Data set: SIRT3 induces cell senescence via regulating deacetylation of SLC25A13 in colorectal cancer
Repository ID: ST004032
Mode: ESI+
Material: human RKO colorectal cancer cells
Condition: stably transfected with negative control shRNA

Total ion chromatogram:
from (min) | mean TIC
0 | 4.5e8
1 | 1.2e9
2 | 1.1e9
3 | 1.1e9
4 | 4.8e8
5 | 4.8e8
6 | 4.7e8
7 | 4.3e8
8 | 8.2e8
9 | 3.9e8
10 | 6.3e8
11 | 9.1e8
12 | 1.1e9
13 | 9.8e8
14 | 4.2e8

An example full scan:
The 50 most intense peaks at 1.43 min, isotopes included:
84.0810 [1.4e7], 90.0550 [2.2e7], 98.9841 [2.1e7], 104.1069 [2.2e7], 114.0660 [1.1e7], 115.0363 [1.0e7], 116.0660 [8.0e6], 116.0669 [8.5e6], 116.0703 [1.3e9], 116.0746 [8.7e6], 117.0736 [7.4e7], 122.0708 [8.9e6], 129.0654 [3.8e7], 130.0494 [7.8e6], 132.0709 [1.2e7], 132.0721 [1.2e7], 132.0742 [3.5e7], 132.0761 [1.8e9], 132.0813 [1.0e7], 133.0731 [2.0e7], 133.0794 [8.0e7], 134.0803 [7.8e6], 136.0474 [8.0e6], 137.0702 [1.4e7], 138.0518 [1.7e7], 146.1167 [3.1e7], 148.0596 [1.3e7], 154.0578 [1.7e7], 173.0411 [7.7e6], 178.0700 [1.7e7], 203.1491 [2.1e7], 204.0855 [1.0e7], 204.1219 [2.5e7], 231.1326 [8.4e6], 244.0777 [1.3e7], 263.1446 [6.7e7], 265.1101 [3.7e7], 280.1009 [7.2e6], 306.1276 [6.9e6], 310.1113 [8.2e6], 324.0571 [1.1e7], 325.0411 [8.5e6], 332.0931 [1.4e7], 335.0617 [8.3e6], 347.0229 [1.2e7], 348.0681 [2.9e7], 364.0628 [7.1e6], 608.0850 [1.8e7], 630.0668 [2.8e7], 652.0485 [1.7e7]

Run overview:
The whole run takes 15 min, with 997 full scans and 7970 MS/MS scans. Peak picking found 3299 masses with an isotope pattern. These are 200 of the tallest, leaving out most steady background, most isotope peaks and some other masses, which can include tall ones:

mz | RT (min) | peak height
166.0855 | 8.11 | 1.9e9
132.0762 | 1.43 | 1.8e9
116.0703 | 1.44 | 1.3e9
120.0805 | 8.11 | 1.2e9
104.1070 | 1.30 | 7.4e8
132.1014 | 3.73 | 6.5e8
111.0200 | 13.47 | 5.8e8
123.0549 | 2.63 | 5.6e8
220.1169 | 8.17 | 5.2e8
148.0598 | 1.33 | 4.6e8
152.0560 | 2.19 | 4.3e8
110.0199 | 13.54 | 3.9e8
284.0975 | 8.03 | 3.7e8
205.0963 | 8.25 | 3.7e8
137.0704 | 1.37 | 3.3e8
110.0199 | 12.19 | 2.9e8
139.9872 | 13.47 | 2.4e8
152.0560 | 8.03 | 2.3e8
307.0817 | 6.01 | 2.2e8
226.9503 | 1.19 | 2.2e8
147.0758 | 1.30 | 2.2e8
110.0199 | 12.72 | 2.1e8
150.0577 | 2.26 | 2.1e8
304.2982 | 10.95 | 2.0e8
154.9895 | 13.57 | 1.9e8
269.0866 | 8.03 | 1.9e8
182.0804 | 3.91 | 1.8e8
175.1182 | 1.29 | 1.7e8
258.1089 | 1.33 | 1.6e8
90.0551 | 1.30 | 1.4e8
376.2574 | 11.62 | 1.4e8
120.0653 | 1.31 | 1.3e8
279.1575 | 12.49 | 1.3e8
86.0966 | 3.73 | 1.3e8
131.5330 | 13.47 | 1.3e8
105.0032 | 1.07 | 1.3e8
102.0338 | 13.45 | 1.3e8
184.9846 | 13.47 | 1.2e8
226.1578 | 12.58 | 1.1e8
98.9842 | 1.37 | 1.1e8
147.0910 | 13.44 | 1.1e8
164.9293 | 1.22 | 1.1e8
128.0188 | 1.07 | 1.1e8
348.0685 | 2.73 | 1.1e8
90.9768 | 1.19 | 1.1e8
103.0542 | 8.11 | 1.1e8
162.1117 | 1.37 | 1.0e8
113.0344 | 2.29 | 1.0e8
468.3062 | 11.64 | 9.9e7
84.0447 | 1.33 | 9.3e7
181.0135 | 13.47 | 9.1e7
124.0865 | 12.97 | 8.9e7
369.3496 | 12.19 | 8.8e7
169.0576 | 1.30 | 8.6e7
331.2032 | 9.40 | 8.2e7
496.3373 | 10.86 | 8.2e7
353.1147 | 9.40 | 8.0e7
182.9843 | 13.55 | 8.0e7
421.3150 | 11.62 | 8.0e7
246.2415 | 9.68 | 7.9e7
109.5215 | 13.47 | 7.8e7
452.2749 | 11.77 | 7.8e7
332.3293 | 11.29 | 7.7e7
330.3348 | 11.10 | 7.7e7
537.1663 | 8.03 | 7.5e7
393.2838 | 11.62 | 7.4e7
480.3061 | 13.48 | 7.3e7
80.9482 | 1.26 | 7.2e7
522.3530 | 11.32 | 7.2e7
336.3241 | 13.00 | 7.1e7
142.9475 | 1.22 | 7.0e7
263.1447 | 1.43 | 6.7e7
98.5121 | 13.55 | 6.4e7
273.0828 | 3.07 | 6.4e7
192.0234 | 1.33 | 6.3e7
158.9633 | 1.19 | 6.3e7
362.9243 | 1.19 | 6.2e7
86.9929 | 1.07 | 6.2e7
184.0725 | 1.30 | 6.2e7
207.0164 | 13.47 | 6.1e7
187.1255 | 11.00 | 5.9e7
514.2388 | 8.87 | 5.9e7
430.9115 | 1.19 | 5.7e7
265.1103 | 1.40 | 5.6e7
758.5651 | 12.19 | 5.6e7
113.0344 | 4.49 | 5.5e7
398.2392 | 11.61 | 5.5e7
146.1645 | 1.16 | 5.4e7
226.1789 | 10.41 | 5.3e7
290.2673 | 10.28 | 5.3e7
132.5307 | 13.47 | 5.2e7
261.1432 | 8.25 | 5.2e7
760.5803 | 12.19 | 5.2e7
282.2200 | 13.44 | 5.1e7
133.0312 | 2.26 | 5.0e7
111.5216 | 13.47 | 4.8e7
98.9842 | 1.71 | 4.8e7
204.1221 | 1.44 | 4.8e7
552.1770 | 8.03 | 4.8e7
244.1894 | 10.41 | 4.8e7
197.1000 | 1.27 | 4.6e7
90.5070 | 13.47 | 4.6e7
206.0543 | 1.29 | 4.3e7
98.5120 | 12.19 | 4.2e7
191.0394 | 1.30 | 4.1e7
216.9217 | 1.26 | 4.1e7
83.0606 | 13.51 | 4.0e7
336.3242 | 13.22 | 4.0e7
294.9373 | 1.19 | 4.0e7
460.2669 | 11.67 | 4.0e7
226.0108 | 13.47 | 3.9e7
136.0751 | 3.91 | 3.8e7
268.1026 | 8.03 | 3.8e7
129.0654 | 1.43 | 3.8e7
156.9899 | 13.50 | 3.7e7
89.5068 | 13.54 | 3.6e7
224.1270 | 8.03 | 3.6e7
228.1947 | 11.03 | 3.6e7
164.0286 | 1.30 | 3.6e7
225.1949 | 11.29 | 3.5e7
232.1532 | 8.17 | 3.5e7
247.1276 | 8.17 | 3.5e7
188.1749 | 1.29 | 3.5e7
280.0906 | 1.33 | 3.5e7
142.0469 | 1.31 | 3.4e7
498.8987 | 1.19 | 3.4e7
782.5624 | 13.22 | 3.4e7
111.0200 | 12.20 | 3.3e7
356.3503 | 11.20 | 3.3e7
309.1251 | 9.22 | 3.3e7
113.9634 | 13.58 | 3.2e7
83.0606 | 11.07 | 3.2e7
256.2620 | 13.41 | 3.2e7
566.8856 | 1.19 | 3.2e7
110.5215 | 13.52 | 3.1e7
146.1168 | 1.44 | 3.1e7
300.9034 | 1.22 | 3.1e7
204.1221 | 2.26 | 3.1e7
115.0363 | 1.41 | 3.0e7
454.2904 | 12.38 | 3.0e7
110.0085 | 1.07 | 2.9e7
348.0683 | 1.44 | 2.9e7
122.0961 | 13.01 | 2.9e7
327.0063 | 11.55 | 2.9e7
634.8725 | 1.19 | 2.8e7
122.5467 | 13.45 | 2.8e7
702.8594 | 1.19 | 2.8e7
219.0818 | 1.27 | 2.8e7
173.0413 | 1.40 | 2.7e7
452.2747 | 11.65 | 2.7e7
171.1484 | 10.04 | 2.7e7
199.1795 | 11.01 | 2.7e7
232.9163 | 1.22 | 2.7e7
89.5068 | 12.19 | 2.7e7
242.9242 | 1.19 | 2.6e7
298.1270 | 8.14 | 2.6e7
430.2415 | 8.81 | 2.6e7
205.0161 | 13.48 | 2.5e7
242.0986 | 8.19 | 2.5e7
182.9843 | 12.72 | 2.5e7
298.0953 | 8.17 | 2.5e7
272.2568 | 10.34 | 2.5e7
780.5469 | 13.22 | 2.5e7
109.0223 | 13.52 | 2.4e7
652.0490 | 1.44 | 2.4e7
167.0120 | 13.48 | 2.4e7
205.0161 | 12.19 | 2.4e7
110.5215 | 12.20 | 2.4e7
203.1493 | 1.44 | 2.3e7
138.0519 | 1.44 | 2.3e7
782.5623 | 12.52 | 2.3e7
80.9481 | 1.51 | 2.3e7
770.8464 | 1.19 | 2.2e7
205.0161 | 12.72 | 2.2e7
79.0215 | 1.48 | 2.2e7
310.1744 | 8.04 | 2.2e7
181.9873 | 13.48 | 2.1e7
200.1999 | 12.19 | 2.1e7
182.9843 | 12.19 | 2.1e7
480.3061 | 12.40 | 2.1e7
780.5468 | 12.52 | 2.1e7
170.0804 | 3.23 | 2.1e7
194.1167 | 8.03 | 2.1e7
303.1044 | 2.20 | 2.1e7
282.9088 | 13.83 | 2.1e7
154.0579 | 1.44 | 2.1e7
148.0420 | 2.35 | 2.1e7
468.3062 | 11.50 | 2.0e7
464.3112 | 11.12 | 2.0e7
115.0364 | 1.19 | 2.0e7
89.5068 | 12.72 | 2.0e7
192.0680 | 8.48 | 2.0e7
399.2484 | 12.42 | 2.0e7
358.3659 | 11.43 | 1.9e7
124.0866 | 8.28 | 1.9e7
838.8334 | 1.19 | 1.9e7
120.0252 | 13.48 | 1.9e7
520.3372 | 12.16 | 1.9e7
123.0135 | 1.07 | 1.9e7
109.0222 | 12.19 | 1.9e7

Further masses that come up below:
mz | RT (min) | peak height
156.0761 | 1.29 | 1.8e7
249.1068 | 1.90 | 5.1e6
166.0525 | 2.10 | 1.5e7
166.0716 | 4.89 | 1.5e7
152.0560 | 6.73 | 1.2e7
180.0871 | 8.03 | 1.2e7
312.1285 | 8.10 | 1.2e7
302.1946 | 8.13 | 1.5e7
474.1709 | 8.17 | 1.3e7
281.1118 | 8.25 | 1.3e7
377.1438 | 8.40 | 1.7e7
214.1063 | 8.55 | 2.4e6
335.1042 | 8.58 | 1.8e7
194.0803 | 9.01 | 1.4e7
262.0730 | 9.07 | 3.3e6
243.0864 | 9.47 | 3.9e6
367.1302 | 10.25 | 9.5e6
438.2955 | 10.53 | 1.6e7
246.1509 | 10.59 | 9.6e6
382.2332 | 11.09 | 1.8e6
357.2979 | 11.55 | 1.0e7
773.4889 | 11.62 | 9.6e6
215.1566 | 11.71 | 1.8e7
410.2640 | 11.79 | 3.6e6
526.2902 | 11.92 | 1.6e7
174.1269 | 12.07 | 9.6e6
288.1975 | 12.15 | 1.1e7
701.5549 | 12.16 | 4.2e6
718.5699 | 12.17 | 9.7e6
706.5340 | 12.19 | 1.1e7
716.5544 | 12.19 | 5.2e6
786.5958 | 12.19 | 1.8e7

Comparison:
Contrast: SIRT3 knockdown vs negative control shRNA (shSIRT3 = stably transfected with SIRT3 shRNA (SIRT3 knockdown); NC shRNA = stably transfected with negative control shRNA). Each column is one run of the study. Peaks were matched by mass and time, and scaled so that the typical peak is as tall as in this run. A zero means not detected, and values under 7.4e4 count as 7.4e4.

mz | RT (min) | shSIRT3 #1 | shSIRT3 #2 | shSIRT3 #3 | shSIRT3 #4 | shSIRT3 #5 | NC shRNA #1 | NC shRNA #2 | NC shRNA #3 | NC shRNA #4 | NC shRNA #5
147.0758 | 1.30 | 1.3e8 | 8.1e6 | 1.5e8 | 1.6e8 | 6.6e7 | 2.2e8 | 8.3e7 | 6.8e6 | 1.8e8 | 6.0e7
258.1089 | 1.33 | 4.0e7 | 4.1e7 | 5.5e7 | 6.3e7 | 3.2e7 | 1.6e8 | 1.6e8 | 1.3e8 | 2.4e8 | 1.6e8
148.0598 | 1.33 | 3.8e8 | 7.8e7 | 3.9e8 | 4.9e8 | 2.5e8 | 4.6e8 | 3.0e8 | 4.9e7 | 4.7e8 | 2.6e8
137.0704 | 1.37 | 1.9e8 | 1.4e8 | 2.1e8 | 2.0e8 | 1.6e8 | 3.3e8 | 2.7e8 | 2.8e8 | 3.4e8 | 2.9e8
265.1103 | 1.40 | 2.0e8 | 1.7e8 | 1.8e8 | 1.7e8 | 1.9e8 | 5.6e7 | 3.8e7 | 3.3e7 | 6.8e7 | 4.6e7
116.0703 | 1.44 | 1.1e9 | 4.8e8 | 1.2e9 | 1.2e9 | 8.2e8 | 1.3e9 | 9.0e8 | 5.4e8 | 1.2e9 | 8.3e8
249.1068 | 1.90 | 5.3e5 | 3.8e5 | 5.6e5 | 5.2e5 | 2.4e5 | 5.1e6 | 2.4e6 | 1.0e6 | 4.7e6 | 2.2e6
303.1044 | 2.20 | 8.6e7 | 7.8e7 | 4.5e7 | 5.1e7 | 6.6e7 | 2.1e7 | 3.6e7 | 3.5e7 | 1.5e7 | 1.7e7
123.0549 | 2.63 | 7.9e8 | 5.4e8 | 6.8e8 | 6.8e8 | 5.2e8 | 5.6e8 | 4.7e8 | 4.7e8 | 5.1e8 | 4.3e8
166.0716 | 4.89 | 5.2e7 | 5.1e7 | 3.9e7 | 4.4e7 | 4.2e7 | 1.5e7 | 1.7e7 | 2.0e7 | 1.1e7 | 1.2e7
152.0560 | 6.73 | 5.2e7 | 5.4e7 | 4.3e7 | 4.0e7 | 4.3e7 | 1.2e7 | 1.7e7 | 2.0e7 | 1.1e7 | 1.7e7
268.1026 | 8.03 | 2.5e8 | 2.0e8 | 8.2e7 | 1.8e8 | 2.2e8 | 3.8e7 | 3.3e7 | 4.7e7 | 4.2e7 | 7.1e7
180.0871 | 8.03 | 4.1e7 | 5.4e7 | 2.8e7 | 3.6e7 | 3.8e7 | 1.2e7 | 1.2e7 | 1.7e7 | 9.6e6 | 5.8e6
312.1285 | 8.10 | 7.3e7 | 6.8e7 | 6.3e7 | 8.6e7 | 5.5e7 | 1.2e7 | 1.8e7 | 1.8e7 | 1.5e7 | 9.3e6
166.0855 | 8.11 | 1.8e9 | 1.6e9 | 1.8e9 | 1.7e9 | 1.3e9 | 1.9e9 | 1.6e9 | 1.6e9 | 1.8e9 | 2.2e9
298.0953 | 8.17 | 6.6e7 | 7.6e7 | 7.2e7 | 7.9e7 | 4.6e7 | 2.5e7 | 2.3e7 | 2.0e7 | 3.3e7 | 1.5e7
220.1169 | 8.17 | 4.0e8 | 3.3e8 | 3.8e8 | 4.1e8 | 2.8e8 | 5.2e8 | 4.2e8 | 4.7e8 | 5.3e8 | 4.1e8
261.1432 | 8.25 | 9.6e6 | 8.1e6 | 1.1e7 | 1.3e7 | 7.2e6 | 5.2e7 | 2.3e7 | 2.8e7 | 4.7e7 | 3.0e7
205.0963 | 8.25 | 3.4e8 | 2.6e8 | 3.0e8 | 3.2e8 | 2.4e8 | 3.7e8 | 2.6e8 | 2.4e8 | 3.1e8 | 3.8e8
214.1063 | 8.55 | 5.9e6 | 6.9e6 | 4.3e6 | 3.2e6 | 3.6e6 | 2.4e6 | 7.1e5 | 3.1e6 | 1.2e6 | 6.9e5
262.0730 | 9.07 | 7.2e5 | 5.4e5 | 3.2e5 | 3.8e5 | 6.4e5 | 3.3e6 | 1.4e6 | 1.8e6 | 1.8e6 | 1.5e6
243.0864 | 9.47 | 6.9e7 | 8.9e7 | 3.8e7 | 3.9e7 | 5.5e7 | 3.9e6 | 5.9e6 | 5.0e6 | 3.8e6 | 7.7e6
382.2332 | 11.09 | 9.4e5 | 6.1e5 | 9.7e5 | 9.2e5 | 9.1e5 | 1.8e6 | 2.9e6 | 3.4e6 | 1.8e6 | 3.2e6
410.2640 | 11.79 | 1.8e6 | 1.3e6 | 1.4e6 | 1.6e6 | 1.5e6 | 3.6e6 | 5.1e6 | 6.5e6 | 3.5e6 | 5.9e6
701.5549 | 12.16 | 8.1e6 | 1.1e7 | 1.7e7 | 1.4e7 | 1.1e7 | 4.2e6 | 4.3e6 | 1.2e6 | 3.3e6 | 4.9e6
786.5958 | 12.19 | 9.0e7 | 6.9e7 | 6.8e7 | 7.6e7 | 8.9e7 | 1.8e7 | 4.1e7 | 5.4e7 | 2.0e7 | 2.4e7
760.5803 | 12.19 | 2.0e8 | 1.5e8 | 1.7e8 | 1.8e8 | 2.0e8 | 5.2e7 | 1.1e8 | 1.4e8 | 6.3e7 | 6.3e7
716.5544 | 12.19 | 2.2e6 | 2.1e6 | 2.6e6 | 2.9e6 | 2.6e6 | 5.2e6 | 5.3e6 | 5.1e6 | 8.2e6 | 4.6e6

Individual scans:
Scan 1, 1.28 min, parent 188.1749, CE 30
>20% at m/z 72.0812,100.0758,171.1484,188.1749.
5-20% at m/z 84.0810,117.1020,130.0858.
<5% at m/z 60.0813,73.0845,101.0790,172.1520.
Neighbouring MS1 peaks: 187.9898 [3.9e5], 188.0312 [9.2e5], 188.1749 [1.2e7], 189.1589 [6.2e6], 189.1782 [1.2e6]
[M+H]+ of N1-Acetylspermidine (C9H21N3O); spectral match. CC(=O)NCCCNCCCCN.
Peak formulas, by exact mass:
- 72.0812 C4H10N+ (*CCCCN)
- 84.0810 C5H10N+
- 100.0758 C5H10NO+ (*CCCNC(C)=O)
- 117.1020 C5H13N2O+ (*NCCCNC(C)=O)
- 171.1484 C9H19N2O+ (loss of NH3)
- 188.1749 precursor

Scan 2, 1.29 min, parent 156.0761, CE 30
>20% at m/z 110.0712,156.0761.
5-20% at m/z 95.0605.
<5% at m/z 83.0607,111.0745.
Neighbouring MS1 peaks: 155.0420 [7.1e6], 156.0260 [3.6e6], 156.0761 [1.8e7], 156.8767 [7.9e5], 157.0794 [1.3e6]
C6H9N3O2, seen as [M+H]+; assigned to histidine, NC(Cc1c[nH]cn1)C(=O)O. Confidence 0.91. Likely class: Carboxylic acids and derivatives.
Structure candidates for C6H9N3O2 [M+H]+, most likely first:
- histidine, NC(Cc1c[nH]cn1)C(=O)O (0.91)
- none of these (0.09)
Peak formulas, by exact mass:
- 95.0605 C5H7N2+ (loss of CH3NO2)
- 110.0712 C5H8N3+ histidine immonium
- 156.0761 precursor

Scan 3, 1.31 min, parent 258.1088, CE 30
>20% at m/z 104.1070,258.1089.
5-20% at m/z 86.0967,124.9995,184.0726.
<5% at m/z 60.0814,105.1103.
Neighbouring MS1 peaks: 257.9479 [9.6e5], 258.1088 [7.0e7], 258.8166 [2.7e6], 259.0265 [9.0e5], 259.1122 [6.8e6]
C8H21NO6P, seen as [M]+. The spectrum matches Glycero-3-phosphocholine, C[N+](C)(C)CCOP(=O)(O)OCC(O)CO (MSI level 2).
Peak formulas, by exact mass:
- 60.0814 C3H10N+
- 86.0967 C5H12N+
- 104.1070 C5H14NO+
- 124.9995 C2H6O4P+
- 184.0726 C5H15NO4P+ (loss of C3H6O2)
- 258.1089 precursor

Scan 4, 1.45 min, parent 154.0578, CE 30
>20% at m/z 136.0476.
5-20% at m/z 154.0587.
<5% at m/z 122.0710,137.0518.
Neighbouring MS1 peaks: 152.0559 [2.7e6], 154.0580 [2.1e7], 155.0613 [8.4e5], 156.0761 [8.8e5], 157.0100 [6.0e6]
[M+Na]+ of C4H9N3O2, probably Creatine, CN(CC(=O)O)C(=N)N. Confidence 0.78.
Structure candidates for C4H9N3O2 [M+Na]+, most likely first:
- Creatine, CN(CC(=O)O)C(=N)N (0.78)
- 2-carbamimidamidopropanoic acid, CC(NC(=N)N)C(=O)O (0.05)
- none of these (0.17)
Peak formulas, by exact mass:
- 136.0476 C4H7N3NaO+ (loss of H2O)
- 154.0587 precursor

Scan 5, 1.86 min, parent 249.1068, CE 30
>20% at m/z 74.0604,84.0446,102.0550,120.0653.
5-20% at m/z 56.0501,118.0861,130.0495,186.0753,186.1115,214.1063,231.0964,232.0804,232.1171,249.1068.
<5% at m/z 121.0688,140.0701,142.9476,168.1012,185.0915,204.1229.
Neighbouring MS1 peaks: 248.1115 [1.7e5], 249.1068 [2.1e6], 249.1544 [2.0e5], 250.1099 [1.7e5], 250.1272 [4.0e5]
[M+H]+ of C9H16N2O6, probably gamma-glutamylthreonine, CC(O)C(NC(=O)CCC(N)C(=O)O)C(=O)O. Confidence 0.76.
Structure candidates for C9H16N2O6 [M+H]+, most likely first:
- gamma-glutamylthreonine, CC(O)C(NC(=O)CCC(N)C(=O)O)C(=O)O (0.76)
- none of these (0.24)
Peak formulas, by exact mass:
- 56.0501 C3H6N+
- 74.0604 C3H8NO+
- 84.0446 C4H6NO+
- 102.0550 C4H8NO2+ (*CCC(N)C(=O)O)
- 118.0861 C5H12NO2+
- 120.0653 C4H10NO3+ (*NC(C(=O)O)C(C)O)
- 130.0495 C5H8NO3+ (*C(=O)CCC(N)C(=O)O)
- 185.0915 C8H13N2O3+ (loss of CH2O2 + H2O)
- 186.0753 C8H12NO4+ (loss of CH5NO2)
- 231.0964 C9H15N2O5+ (loss of H2O)
- 232.0804 C9H14NO6+ (loss of NH3)
- 249.1068 precursor

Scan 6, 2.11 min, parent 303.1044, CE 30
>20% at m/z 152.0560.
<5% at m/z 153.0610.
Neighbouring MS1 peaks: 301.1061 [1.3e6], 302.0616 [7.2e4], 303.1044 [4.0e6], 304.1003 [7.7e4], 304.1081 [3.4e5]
[2M+H]+ of C5H5N5O, probably guanine, Nc1nc(O)c2[nH]cnc2n1. Another ion of the same compound would help confirm this. Confidence 0.82.
Peak formulas, by exact mass:
- 152.0560 C5H6N5O+

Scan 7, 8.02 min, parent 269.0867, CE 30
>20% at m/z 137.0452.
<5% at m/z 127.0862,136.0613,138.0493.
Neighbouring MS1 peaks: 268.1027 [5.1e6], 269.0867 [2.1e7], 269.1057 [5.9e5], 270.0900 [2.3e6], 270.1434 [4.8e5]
C10H12N4O5, seen as [M+H]+; assigned to Inosine, O=c1nc[nH]c2c1ncn2C1OC(CO)C(O)C1O. Confidence 0.91. Likely class: Purine nucleosides.
Structure candidates for C10H12N4O5 [M+H]+, most likely first:
- Inosine, O=c1nc[nH]c2c1ncn2C1OC(CO)C(O)C1O (0.91)
- none of these (0.09)
Peak formulas, by exact mass:
- 137.0452 C5H5N4O+ (*n1cnc2c(=O)nc[nH]c21)

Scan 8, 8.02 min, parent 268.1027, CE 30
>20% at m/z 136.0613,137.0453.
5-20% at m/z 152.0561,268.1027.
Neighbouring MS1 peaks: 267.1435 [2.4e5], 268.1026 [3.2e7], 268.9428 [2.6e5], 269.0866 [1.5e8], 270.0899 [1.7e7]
[M+H]+ of C10H13N5O4; best candidate, uncertain: Adenosine, Nc1ncnc2c1ncn2C1OC(CO)C(O)C1O. Confidence 0.64. Likely class: Purine nucleosides.
Structure candidates for C10H13N5O4 [M+H]+, most likely first:
- Adenosine, Nc1ncnc2c1ncn2C1OC(CO)C(O)C1O (0.64)
- 2'-Deoxyguanosine, N=c1nc(O)c2ncn(C3CC(O)C(CO)O3)c2[nH]1 (0.03)
- none of these (0.33)
Peak formulas, by exact mass:
- 136.0613 C5H6N5+
- 137.0453 C5H5N4O+
- 152.0561 C5H6N5O+
- 268.1027 precursor

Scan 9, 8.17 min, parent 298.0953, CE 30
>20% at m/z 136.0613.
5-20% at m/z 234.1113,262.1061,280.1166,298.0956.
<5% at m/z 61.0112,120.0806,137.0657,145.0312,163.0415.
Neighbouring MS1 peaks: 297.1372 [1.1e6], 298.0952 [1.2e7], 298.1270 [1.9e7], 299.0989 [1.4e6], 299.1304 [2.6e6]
5'-methylthioadenosine, C11H15N5O3S, [M+H]+, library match (level 2). SMILES CSCC1OC(n2cnc3c(N)ncnc32)C(O)C1O.
Peak formulas, by exact mass:
- 61.0112 C2H5S+
- 136.0613 C5H6N5+ protonated adenine
- 145.0312 C6H9O2S+
- 163.0415 C6H11O3S+ (*C1OC(CSC)C(O)C1O)
- 298.0956 precursor

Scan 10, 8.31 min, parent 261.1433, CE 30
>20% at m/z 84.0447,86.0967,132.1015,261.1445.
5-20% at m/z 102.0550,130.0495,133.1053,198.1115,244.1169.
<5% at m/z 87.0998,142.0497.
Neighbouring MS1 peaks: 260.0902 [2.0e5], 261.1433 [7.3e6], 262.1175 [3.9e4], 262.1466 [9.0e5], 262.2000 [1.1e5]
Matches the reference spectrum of gamma-Glutamylleucine. Formula C11H20N2O5, ion [M+H]+, structure CC(C)CC(N=C(O)CCC(N)C(=O)O)C(=O)O. Stereochemistry is not determined.
Peak formulas, by exact mass:
- 84.0447 C4H6NO+
- 86.0967 C5H12N+
- 102.0550 C4H8NO2+
- 130.0495 C5H8NO3+
- 132.1015 C6H14NO2+
- 142.0497 C6H8NO3+
- 198.1115 C10H16NO3+ (loss of CH5NO2)
- 244.1169 C11H18NO5+ (loss of NH3)
- 261.1445 precursor

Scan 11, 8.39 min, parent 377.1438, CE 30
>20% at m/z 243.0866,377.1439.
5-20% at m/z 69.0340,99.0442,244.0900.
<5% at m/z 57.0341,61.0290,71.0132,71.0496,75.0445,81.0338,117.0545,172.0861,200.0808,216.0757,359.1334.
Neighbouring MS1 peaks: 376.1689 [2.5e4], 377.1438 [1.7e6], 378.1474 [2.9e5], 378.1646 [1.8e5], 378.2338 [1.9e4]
C17H20N4O6, seen as [M+H]+. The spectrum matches Riboflavin, Cc1cc2nc3c(O)nc(=O)nc-3n(CC(O)C(O)C(O)CO)c2cc1C (MSI level 2).
Peak formulas, by exact mass:
- 57.0341 C3H5O+
- 61.0290 C2H5O2+
- 69.0340 C4H5O+
- 71.0132 C3H3O2+
- 71.0496 C4H7O+
- 75.0445 C3H7O2+
- 81.0338 C5H5O+
- 99.0442 C5H7O2+
- 117.0545 C5H9O3+
- 172.0861 C10H10N3+
- 200.0808 C11H10N3O+
- 216.0757 C11H10N3O2+
- 359.1334 C17H19N4O5+ (loss of H2O)
- 377.1439 precursor

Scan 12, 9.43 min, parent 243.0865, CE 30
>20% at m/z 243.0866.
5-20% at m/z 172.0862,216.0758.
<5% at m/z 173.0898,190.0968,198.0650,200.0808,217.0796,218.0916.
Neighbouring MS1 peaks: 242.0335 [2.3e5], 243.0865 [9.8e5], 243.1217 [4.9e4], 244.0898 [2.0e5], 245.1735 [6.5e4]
Neutral formula C12H10N4O2 ([M+H]+); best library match lumichrome, SMILES Cc1cc2nc3[nH]c(=O)[nH]c(=O)c3nc2cc1C.
Peak formulas, by exact mass:
- 172.0862 C10H10N3+ (loss of C2HNO2)
- 198.0650 C11H8N3O+ (loss of CH3NO)
- 200.0808 C11H10N3O+ (loss of HNCO)
- 216.0758 C11H10N3O2+ (loss of HCN)
- 243.0866 precursor

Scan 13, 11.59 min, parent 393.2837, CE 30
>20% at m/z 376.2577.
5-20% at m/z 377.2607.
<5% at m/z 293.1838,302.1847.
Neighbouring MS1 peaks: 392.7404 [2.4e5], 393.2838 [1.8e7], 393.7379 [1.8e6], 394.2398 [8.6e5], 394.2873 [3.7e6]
[M+NH4]+ of C21H33N3O3; best candidate, uncertain: CC(C)(C)C(=O)Nc1cc(NC(=O)C(C)(C)C)cc(NC(=O)C(C)(C)C)c1. Confidence 0.66. Likely class: Benzene and substituted derivatives.
Structure candidates for C21H33N3O3 [M+NH4]+, most likely first:
- CC(C)(C)C(=O)Nc1cc(NC(=O)C(C)(C)C)cc(NC(=O)C(C)(C)C)c1 (0.66)
- N-[3,5-bis(2-methylbutanoylamino)phenyl]-2-methylbutanamide, CCC(C)C(=O)Nc1cc(NC(=O)C(C)CC)cc(NC(=O)C(C)CC)c1 (0.05)
- none of these (0.29)
Peak formulas, by exact mass:
- 376.2577 C21H34N3O3+ (loss of NH3)

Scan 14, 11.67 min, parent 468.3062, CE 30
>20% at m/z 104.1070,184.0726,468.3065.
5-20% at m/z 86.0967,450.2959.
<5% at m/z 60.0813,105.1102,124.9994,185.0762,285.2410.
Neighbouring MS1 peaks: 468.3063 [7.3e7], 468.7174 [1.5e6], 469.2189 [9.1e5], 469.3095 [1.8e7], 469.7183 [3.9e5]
lysophosphatidylcholine; LPC 14:0; C22H46NO7P; [M+H]+.
Peak formulas, by exact mass:
- 60.0813 C3H10N+
- 86.0967 C5H12N+
- 104.1070 C5H14NO+
- 124.9994 C2H6O4P+
- 184.0726 C5H15NO4P+
- 450.2959 C22H45NO6P+ (loss of H2O)
- 468.3065 precursor

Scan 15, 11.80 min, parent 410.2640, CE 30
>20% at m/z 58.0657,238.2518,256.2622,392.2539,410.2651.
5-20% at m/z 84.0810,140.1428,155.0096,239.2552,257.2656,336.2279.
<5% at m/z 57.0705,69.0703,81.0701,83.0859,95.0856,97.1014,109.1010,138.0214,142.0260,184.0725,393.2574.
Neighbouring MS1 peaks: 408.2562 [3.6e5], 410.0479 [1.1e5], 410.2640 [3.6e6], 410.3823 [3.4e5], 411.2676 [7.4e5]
Lipid LPE O-14:1 (C19H40NO6P, [M+H]+); chains and positions are not fixed. Confidence 0.93.
Peak formulas, by exact mass:
- 58.0657 C3H8N+
- 84.0810 C5H10N+
- 140.1428 C9H18N+
- 155.0096 C3H8O5P+
- 238.2518 C16H32N+
- 410.2651 precursor

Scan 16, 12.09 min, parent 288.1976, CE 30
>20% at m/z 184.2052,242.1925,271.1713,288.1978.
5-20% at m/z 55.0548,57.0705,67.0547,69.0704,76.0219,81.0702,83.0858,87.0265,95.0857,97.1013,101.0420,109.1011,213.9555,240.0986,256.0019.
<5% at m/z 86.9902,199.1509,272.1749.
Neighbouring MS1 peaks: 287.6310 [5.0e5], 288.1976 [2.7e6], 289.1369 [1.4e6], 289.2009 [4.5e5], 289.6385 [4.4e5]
[M+H]+ of C15H29NO2S; a weak lead is 2-undecyl-1,3-thiazolidine-4-carboxylic Acid, CCCCCCCCCCCC1NC(C(=O)O)CS1 or something close to it. Confidence 0.57.
Peak formulas, by exact mass:
- 55.0548 C4H7+
- 57.0705 C4H9+
- 67.0547 C5H7+
- 69.0704 C5H9+
- 76.0219 C2H6NS+
- 81.0702 C6H9+
- 83.0858 C6H11+
- 86.9902 C3H3OS+
- 87.0265 C4H7S+
- 95.0857 C7H11+
- 97.1013 C7H13+
- 101.0420 C5H9S+
- 109.1011 C8H13+
- 184.2052 C12H26N+
- 199.1509 C12H23S+ (loss of C3H7NO2)
- 288.1978 precursor

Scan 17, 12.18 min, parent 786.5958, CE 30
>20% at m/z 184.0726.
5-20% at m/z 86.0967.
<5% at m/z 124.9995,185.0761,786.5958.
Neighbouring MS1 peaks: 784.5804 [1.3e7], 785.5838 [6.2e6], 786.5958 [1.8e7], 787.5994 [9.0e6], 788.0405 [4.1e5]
Lipid: PC 36:2 (C44H84NO8P, [M+H]+). Sum composition; the individual chains are not resolved.
Peak formulas, by exact mass:
- 86.0967 C5H12N+
- 184.0726 C5H15NO4P+
- 786.5958 precursor

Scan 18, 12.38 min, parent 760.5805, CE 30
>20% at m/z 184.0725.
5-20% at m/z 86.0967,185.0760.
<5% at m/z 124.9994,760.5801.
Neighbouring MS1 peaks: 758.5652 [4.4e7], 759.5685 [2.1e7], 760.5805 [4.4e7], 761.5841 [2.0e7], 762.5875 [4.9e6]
Fragments are those of a phosphatidylcholine. Mass fits PC 34:1, C42H82NO8P, as [M+H]+.
Peak formulas, by exact mass:
- 86.0967 C5H12N+
- 184.0725 C5H15NO4P+
- 760.5801 precursor

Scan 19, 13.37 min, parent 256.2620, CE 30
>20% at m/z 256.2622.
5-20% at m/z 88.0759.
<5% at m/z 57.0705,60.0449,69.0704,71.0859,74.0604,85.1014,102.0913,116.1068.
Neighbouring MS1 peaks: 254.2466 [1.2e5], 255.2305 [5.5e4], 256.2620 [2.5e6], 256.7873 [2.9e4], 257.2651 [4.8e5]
Level 2: Palmitamide | C16H33NO | [M+H]+ | CCCCCCCCCCCCCCCC(N)=O Lipid shorthand: FA 16:0 amide. Chain isomers are possible.
Peak formulas, by exact mass:
- 57.0705 C4H9+
- 69.0704 C5H9+
- 71.0859 C5H11+
- 74.0604 C3H8NO+
- 85.1014 C6H13+
- 88.0759 C4H10NO+
- 102.0913 C5H12NO+
- 116.1068 C6H14NO+
- 256.2622 precursor

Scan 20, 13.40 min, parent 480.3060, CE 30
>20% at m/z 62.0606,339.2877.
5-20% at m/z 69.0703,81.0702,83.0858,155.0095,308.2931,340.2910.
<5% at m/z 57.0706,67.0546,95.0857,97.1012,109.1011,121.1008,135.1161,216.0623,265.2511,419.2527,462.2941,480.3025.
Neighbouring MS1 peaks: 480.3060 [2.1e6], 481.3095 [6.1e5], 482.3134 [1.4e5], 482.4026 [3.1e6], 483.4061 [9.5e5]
LPE 18:1, C23H46NO7P, [M+H]+; lysophosphatidylethanolamine by its class-specific fragments.
Peak formulas, by exact mass:
- 62.0606 C2H8NO+
- 69.0703 C5H9+
- 81.0702 C6H9+
- 83.0858 C6H11+
- 95.0857 C7H11+
- 155.0095 C3H8O5P+
- 480.3025 precursor

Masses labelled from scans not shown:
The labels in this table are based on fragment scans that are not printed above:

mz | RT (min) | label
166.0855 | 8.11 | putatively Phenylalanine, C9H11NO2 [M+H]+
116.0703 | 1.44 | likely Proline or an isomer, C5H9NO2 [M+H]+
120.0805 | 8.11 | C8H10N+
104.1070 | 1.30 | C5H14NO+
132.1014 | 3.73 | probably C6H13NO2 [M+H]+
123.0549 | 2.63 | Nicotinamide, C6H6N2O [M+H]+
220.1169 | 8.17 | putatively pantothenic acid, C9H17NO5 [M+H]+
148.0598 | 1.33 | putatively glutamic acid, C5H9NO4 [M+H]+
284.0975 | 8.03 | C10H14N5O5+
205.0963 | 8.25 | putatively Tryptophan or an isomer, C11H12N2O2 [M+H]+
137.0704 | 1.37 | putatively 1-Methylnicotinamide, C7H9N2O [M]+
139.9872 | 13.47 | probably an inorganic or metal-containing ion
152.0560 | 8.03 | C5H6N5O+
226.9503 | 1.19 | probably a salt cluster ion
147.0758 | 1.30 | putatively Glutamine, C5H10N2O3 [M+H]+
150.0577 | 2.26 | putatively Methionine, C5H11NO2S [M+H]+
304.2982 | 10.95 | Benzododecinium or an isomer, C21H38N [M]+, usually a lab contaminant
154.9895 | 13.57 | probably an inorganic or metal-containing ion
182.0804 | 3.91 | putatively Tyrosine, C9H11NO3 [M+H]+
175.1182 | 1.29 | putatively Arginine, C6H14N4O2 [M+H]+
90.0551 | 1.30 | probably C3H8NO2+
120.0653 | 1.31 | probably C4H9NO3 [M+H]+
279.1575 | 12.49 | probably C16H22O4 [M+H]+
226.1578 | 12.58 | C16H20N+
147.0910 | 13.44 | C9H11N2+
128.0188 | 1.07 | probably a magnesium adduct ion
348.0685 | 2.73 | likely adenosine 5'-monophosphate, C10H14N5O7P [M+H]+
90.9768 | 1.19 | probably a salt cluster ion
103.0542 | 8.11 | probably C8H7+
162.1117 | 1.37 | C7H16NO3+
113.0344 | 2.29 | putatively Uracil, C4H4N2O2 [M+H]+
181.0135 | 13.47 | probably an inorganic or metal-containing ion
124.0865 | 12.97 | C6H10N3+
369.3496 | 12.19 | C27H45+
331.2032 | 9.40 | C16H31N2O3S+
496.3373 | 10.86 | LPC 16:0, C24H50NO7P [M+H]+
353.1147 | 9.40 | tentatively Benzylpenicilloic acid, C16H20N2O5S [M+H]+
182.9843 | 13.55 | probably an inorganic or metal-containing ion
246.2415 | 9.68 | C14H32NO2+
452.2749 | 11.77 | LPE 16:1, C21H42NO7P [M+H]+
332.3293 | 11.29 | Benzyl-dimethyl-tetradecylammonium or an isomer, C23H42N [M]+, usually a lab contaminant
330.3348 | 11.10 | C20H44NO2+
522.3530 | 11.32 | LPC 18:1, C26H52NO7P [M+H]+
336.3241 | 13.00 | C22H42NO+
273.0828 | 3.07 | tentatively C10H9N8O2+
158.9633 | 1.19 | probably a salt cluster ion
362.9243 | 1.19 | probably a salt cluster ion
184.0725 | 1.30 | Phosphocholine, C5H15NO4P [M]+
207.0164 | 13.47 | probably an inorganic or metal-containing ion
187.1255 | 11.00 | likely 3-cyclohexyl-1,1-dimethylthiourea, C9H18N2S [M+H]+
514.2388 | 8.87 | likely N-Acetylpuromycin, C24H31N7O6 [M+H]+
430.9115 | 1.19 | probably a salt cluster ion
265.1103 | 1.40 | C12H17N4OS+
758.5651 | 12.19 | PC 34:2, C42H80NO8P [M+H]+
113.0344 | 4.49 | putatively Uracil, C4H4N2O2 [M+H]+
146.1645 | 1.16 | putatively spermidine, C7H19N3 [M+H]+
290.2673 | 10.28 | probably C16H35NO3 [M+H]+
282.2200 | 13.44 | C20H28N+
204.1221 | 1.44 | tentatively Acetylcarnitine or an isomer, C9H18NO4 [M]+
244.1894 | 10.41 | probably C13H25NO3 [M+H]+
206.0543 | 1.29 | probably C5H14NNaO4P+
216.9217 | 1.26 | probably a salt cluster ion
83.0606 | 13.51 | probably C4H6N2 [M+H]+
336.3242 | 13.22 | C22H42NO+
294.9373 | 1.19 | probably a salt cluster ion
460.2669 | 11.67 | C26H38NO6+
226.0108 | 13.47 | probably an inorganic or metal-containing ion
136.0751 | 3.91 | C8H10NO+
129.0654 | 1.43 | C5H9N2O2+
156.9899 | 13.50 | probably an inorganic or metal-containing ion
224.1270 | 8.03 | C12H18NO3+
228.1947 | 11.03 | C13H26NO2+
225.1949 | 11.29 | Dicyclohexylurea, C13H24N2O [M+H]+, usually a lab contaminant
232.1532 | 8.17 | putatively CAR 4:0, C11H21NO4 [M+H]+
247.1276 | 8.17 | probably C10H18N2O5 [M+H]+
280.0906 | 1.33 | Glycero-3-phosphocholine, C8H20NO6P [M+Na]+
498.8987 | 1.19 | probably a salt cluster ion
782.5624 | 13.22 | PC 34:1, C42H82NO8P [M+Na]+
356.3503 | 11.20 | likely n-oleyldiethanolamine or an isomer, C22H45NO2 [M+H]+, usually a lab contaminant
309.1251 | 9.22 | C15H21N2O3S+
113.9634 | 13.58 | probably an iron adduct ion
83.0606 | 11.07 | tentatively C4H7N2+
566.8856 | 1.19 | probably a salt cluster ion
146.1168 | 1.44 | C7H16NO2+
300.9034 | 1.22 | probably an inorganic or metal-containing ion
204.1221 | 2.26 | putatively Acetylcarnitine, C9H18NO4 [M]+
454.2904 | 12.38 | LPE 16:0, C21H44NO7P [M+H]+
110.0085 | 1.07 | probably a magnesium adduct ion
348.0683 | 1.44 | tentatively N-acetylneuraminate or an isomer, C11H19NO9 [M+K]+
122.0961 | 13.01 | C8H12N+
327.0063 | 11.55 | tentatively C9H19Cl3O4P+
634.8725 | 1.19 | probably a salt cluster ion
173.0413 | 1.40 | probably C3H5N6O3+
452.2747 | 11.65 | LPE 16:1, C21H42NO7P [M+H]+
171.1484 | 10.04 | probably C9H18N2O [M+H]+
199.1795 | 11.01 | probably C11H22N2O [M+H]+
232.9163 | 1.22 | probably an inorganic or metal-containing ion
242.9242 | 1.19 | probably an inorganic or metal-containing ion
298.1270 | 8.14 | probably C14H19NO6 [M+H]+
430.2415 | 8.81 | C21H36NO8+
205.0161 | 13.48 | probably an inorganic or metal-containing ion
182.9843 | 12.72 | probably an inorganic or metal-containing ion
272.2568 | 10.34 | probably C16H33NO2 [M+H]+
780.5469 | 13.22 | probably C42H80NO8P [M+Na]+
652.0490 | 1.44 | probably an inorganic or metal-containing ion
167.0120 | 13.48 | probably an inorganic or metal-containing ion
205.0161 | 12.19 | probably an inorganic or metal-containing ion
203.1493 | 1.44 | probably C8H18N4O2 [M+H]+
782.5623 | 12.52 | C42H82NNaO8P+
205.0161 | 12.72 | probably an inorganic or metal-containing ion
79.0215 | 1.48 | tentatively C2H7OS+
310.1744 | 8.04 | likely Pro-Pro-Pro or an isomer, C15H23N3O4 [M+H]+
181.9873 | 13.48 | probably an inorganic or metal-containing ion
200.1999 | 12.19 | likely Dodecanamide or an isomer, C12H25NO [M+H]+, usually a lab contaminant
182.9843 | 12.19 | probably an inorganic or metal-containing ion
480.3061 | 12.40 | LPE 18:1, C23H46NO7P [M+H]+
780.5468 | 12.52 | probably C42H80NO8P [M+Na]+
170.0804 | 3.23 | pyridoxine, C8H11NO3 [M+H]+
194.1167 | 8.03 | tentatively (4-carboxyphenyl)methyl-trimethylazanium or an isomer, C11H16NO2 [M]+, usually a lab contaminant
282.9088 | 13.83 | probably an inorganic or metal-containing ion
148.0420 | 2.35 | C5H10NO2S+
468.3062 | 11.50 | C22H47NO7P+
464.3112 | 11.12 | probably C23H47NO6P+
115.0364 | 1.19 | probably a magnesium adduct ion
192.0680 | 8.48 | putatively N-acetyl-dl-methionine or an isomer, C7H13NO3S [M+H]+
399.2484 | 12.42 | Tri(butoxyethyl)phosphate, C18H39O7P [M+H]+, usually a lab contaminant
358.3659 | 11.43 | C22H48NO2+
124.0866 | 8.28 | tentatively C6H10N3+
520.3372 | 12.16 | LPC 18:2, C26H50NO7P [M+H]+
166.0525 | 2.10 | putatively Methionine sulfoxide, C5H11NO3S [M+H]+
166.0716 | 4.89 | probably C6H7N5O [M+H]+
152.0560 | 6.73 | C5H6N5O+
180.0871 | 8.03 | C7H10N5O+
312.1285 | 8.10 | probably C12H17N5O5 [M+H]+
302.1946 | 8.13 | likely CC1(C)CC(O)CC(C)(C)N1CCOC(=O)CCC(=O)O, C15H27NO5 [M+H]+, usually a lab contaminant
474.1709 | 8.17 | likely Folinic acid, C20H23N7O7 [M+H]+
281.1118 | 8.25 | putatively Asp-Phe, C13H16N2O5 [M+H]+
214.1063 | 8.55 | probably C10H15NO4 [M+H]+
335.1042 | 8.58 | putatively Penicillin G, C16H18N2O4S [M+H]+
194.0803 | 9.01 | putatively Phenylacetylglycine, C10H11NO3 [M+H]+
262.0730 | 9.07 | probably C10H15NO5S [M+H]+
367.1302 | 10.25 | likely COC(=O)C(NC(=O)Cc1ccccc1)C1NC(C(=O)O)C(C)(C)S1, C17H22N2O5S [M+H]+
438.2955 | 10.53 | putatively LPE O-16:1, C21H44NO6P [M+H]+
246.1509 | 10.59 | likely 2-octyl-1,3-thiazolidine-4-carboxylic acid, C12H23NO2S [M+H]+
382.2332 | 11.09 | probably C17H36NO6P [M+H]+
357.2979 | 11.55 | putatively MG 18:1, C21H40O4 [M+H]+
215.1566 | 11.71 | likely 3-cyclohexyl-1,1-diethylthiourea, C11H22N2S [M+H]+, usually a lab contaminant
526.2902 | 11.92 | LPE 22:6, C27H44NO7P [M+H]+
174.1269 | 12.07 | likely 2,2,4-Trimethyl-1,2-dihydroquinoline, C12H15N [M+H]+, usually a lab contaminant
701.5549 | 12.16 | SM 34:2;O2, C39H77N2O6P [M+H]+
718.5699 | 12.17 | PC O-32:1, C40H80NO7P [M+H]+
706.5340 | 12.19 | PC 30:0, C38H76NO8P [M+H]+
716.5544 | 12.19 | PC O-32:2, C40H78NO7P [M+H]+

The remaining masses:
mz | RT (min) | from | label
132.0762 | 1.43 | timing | probably [M+H]+ of the molecule that gives 154.0579 (likely Creatine)
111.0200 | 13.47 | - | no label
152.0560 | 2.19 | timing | probably [M+H]+ of the molecule that gives 303.1044 (likely guanine)
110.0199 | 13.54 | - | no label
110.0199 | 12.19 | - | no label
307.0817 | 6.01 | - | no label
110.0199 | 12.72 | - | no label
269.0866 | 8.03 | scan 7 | Inosine, C10H12N4O5 [M+H]+
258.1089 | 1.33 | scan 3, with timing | putatively Glycero-3-phosphocholine, C8H21NO6P [M]+, though it may just be [M+H]+ of the molecule that gives 280.0906 (Glycero-3-phosphocholine)
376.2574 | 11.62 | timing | probably [M+H]+ of the molecule that gives 393.2838 (C21H33N3O3), usually a lab contaminant
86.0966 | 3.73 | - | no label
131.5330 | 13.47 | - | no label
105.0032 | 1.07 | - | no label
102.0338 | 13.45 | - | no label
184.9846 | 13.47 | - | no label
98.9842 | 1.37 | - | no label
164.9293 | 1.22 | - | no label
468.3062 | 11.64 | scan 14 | LPC 14:0, C22H46NO7P [M+H]+
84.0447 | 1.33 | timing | probably [M+H-2H2O]+ of the molecule that gives 120.0653 (C4H9NO3)
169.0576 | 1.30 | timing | probably [M+Na]+ of the molecule that gives 147.0758 (putatively Glutamine)
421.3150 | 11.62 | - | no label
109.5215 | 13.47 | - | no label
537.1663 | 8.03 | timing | probably [2M+H]+ of the molecule that gives 269.0866 (Inosine)
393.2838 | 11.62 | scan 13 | tentatively CC(C)(C)C(=O)Nc1cc(NC(=O)C(C)(C)C)cc(NC(=O)C(C)(C)C)c1, C21H33N3O3 [M+NH4]+, usually a lab contaminant
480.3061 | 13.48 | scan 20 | LPE 18:1, C23H46NO7P [M+H]+
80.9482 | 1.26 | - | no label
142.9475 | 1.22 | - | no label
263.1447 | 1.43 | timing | probably [2M+H]+ of the molecule that gives 154.0579 (likely Creatine)
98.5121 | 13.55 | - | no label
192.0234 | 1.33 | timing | probably [M+2Na-H]+ of the molecule that gives 148.0598 (putatively glutamic acid)
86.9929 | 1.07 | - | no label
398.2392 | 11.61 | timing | probably [M+Na]+ of the molecule that gives 393.2838 (C21H33N3O3), usually a lab contaminant
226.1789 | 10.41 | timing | probably [M+H-H2O]+ of the molecule that gives 244.1894 (C13H25NO3)
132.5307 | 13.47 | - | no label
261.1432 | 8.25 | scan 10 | putatively gamma-Glutamylleucine or an isomer, C11H20N2O5 [M+H]+
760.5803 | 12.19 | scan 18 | PC 34:1, C42H82NO8P [M+H]+
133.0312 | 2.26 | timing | probably [M+H-NH3]+ of the molecule that gives 150.0577 (putatively Methionine)
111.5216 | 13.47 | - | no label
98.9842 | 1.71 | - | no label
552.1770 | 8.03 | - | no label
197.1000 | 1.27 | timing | probably [M+Na]+ of the molecule that gives 175.1182 (putatively Arginine)
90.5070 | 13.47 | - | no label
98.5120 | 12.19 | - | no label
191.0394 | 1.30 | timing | probably [M+2Na-H]+ of the molecule that gives 147.0758 (putatively Glutamine)
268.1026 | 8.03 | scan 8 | tentatively Adenosine, C10H13N5O4 [M+H]+
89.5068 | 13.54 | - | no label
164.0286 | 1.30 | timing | probably [M+2Na-H]+ of the molecule that gives 120.0653 (C4H9NO3)
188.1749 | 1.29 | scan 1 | putatively N1-Acetylspermidine, C9H21N3O [M+H]+
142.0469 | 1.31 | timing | probably [M+Na]+ of the molecule that gives 120.0653 (C4H9NO3)
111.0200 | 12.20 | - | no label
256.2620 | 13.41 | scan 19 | putatively Palmitamide or an isomer, C16H33NO [M+H]+, usually a lab contaminant
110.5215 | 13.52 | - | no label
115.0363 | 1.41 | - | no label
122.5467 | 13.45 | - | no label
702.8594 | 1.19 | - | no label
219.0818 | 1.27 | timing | probably [M+2Na-H]+ of the molecule that gives 175.1182 (putatively Arginine)
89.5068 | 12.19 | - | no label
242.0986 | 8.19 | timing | probably [M+Na]+ of the molecule that gives 220.1169 (putatively pantothenic acid)
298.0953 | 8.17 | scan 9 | putatively 5'-methylthioadenosine, C11H15N5O3S [M+H]+
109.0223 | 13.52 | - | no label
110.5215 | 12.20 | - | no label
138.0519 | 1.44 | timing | probably [M+Na]+ of the molecule that gives 116.0703 (likely Proline or an isomer)
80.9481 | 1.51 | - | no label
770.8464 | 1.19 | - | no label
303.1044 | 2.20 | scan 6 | likely guanine, C5H5N5O [2M+H]+
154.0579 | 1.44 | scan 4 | likely Creatine, C4H9N3O2 [M+Na]+
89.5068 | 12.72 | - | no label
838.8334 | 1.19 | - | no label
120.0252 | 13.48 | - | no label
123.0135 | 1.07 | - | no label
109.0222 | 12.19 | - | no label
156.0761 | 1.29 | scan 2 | histidine, C6H9N3O2 [M+H]+
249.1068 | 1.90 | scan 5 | likely gamma-glutamylthreonine, C9H16N2O6 [M+H]+
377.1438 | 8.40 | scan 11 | putatively Riboflavin, C17H20N4O6 [M+H]+
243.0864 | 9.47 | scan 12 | putatively lumichrome, C12H10N4O2 [M+H]+
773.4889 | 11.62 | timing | probably [2M+Na]+ of the molecule that gives 393.2838 (C21H33N3O3), usually a lab contaminant
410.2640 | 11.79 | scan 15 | LPE O-14:1, C19H40NO6P [M+H]+
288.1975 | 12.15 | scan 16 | tentatively 2-undecyl-1,3-thiazolidine-4-carboxylic Acid or an isomer, C15H29NO2S [M+H]+
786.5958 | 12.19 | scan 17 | PC 36:2, C44H84NO8P [M+H]+

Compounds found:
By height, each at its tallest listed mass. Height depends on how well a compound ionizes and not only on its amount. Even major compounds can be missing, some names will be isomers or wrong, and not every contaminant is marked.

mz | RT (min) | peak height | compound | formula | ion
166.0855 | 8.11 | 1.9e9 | putatively Phenylalanine | C9H11NO2 | [M+H]+
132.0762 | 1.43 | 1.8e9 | likely Creatine | C4H9N3O2 | probably [M+H]+
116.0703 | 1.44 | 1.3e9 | likely Proline or an isomer | C5H9NO2 | [M+H]+
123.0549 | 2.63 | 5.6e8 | Nicotinamide | C6H6N2O | [M+H]+
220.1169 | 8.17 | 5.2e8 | putatively pantothenic acid | C9H17NO5 | [M+H]+
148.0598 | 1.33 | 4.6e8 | putatively glutamic acid | C5H9NO4 | [M+H]+
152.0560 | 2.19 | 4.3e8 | likely guanine | C5H5N5O | probably [M+H]+
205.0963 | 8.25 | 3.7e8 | putatively Tryptophan or an isomer | C11H12N2O2 | [M+H]+
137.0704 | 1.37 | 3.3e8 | putatively 1-Methylnicotinamide | C7H9N2O | [M]+
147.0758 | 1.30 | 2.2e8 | putatively Glutamine | C5H10N2O3 | [M+H]+
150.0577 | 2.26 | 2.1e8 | putatively Methionine | C5H11NO2S | [M+H]+
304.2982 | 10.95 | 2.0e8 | Benzododecinium or an isomer, usually a lab contaminant | C21H38N | [M]+
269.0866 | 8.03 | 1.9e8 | Inosine | C10H12N4O5 | [M+H]+
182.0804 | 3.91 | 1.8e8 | putatively Tyrosine | C9H11NO3 | [M+H]+
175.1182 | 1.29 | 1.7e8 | putatively Arginine | C6H14N4O2 | [M+H]+
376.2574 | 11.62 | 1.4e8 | tentatively CC(C)(C)C(=O)Nc1cc(NC(=O)C(C)(C)C)cc(NC(=O)C(C)(C)C)c1, usually a lab contaminant | C21H33N3O3 | probably [M+H]+
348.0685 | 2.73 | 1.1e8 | likely adenosine 5'-monophosphate | C10H14N5O7P | [M+H]+
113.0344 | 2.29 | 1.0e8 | putatively Uracil | C4H4N2O2 | [M+H]+
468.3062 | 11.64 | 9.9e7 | LPC 14:0 | C22H46NO7P | [M+H]+
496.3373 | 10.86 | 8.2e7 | LPC 16:0 | C24H50NO7P | [M+H]+
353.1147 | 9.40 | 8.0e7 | tentatively Benzylpenicilloic acid | C16H20N2O5S | [M+H]+
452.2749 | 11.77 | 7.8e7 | LPE 16:1 | C21H42NO7P | [M+H]+
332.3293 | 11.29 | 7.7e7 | Benzyl-dimethyl-tetradecylammonium or an isomer, usually a lab contaminant | C23H42N | [M]+
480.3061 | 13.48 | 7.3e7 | LPE 18:1 | C23H46NO7P | [M+H]+
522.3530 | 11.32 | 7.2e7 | LPC 18:1 | C26H52NO7P | [M+H]+
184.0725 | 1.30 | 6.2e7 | Phosphocholine | C5H15NO4P | [M]+
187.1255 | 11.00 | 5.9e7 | likely 3-cyclohexyl-1,1-dimethylthiourea | C9H18N2S | [M+H]+
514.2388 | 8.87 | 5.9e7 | likely N-Acetylpuromycin | C24H31N7O6 | [M+H]+
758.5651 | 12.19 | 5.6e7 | PC 34:2 | C42H80NO8P | [M+H]+
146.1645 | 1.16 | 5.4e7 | putatively spermidine | C7H19N3 | [M+H]+
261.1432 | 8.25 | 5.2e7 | putatively gamma-Glutamylleucine or an isomer | C11H20N2O5 | [M+H]+
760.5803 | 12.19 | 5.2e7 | PC 34:1 | C42H82NO8P | [M+H]+
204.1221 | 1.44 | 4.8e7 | tentatively Acetylcarnitine or an isomer | C9H18NO4 | [M]+
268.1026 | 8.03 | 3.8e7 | tentatively Adenosine | C10H13N5O4 | [M+H]+
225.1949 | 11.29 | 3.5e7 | Dicyclohexylurea, usually a lab contaminant | C13H24N2O | [M+H]+
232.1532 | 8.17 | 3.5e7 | putatively CAR 4:0 | C11H21NO4 | [M+H]+
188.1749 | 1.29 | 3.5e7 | putatively N1-Acetylspermidine | C9H21N3O | [M+H]+
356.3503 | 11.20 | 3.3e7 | likely n-oleyldiethanolamine or an isomer, usually a lab contaminant | C22H45NO2 | [M+H]+
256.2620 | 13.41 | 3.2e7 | putatively Palmitamide or an isomer, usually a lab contaminant | C16H33NO | [M+H]+
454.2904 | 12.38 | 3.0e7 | LPE 16:0 | C21H44NO7P | [M+H]+
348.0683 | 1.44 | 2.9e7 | tentatively N-acetylneuraminate or an isomer | C11H19NO9 | [M+K]+
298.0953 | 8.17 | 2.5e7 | putatively 5'-methylthioadenosine | C11H15N5O3S | [M+H]+
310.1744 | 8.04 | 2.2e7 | likely Pro-Pro-Pro or an isomer | C15H23N3O4 | [M+H]+
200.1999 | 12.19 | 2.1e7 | likely Dodecanamide or an isomer, usually a lab contaminant | C12H25NO | [M+H]+
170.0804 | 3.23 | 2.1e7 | pyridoxine | C8H11NO3 | [M+H]+
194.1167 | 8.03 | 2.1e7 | tentatively (4-carboxyphenyl)methyl-trimethylazanium or an isomer, usually a lab contaminant | C11H16NO2 | [M]+
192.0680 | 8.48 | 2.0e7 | putatively N-acetyl-dl-methionine or an isomer | C7H13NO3S | [M+H]+
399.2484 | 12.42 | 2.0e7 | Tri(butoxyethyl)phosphate, usually a lab contaminant | C18H39O7P | [M+H]+
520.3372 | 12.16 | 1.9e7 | LPC 18:2 | C26H50NO7P | [M+H]+
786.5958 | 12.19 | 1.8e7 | PC 36:2 | C44H84NO8P | [M+H]+
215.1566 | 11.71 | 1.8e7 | likely 3-cyclohexyl-1,1-diethylthiourea, usually a lab contaminant | C11H22N2S | [M+H]+
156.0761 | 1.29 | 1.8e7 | histidine | C6H9N3O2 | [M+H]+
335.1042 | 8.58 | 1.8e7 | putatively Penicillin G | C16H18N2O4S | [M+H]+
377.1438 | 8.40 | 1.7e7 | putatively Riboflavin | C17H20N4O6 | [M+H]+
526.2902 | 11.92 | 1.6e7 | LPE 22:6 | C27H44NO7P | [M+H]+
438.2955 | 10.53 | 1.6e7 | putatively LPE O-16:1 | C21H44NO6P | [M+H]+
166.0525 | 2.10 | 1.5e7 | putatively Methionine sulfoxide | C5H11NO3S | [M+H]+
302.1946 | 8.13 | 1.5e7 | likely CC1(C)CC(O)CC(C)(C)N1CCOC(=O)CCC(=O)O, usually a lab contaminant | C15H27NO5 | [M+H]+
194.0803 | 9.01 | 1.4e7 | putatively Phenylacetylglycine | C10H11NO3 | [M+H]+
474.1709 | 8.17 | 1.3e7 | likely Folinic acid | C20H23N7O7 | [M+H]+
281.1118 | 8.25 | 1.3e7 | putatively Asp-Phe | C13H16N2O5 | [M+H]+
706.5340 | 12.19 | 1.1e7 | PC 30:0 | C38H76NO8P | [M+H]+
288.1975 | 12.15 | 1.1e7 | tentatively 2-undecyl-1,3-thiazolidine-4-carboxylic Acid or an isomer | C15H29NO2S | [M+H]+
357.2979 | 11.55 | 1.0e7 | putatively MG 18:1 | C21H40O4 | [M+H]+
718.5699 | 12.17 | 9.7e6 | PC O-32:1 | C40H80NO7P | [M+H]+
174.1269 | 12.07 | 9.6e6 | likely 2,2,4-Trimethyl-1,2-dihydroquinoline, usually a lab contaminant | C12H15N | [M+H]+
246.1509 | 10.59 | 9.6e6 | likely 2-octyl-1,3-thiazolidine-4-carboxylic acid | C12H23NO2S | [M+H]+
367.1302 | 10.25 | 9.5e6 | likely COC(=O)C(NC(=O)Cc1ccccc1)C1NC(C(=O)O)C(C)(C)S1 | C17H22N2O5S | [M+H]+

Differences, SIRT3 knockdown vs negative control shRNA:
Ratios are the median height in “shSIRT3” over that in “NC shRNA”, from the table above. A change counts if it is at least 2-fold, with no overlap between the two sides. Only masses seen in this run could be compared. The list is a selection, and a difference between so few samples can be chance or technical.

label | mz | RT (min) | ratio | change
putatively lumichrome, C12H10N4O2 [M+H]+ | 243.0864 | 9.47 | 11 | higher in shSIRT3
tentatively Adenosine, C10H13N5O4 [M+H]+ | 268.1026 | 8.03 | 4.8 | higher in shSIRT3
probably C12H17N5O5 [M+H]+ | 312.1285 | 8.10 | 4.5 | higher in shSIRT3
C12H17N4OS+ | 265.1103 | 1.40 | 3.9 | higher in shSIRT3
probably C10H15NO4 [M+H]+ | 214.1063 | 8.55 | 3.6 | higher in shSIRT3
PC 36:2, C44H84NO8P [M+H]+ | 786.5958 | 12.19 | 3.2 | higher in shSIRT3
C7H10N5O+ | 180.0871 | 8.03 | 3.2 | higher in shSIRT3
likely guanine, C5H5N5O [2M+H]+ | 303.1044 | 2.20 | 3.1 | higher in shSIRT3
putatively 5'-methylthioadenosine, C11H15N5O3S [M+H]+ | 298.0953 | 8.17 | 3.1 | higher in shSIRT3
probably C6H7N5O [M+H]+ | 166.0716 | 4.89 | 2.9 | higher in shSIRT3
PC 34:1, C42H82NO8P [M+H]+ | 760.5803 | 12.19 | 2.9 | higher in shSIRT3
SM 34:2;O2, C39H77N2O6P [M+H]+ | 701.5549 | 12.16 | 2.6 | higher in shSIRT3
C5H6N5O+ | 152.0560 | 6.73 | 2.5 | higher in shSIRT3
putatively Glutamine, C5H10N2O3 [M+H]+ | 147.0758 | 1.30 | 1.6 | no clear change
Nicotinamide, C6H6N2O [M+H]+ | 123.0549 | 2.63 | 1.4 | no clear change
putatively glutamic acid, C5H9NO4 [M+H]+ | 148.0598 | 1.33 | 1.3 | no clear change
likely Proline or an isomer, C5H9NO2 [M+H]+ | 116.0703 | 1.44 | 1.2 | no clear change
putatively Tryptophan or an isomer, C11H12N2O2 [M+H]+ | 205.0963 | 8.25 | 0.97 | no clear change
putatively Phenylalanine, C9H11NO2 [M+H]+ | 166.0855 | 8.11 | 0.94 | no clear change
putatively pantothenic acid, C9H17NO5 [M+H]+ | 220.1169 | 8.17 | 0.81 | no clear change
putatively 1-Methylnicotinamide, C7H9N2O [M]+ | 137.0704 | 1.37 | 0.66 | no clear change
PC O-32:2, C40H78NO7P [M+H]+ | 716.5544 | 12.19 | 0.5 | lower in shSIRT3
putatively gamma-Glutamylleucine or an isomer, C11H20N2O5 [M+H]+ | 261.1432 | 8.25 | 0.32 | lower in shSIRT3
probably C17H36NO6P [M+H]+ | 382.2332 | 11.09 | 0.32 | lower in shSIRT3
probably C10H15NO5S [M+H]+ | 262.0730 | 9.07 | 0.3 | lower in shSIRT3
LPE O-14:1, C19H40NO6P [M+H]+ | 410.2640 | 11.79 | 0.29 | lower in shSIRT3
putatively Glycero-3-phosphocholine, C8H21NO6P [M]+, though it may just be [M+H]+ of the molecule that gives 280.0906 (Glycero-3-phosphocholine) | 258.1089 | 1.33 | 0.26 | lower in shSIRT3
likely gamma-glutamylthreonine, C9H16N2O6 [M+H]+ | 249.1068 | 1.90 | 0.22 | lower in shSIRT3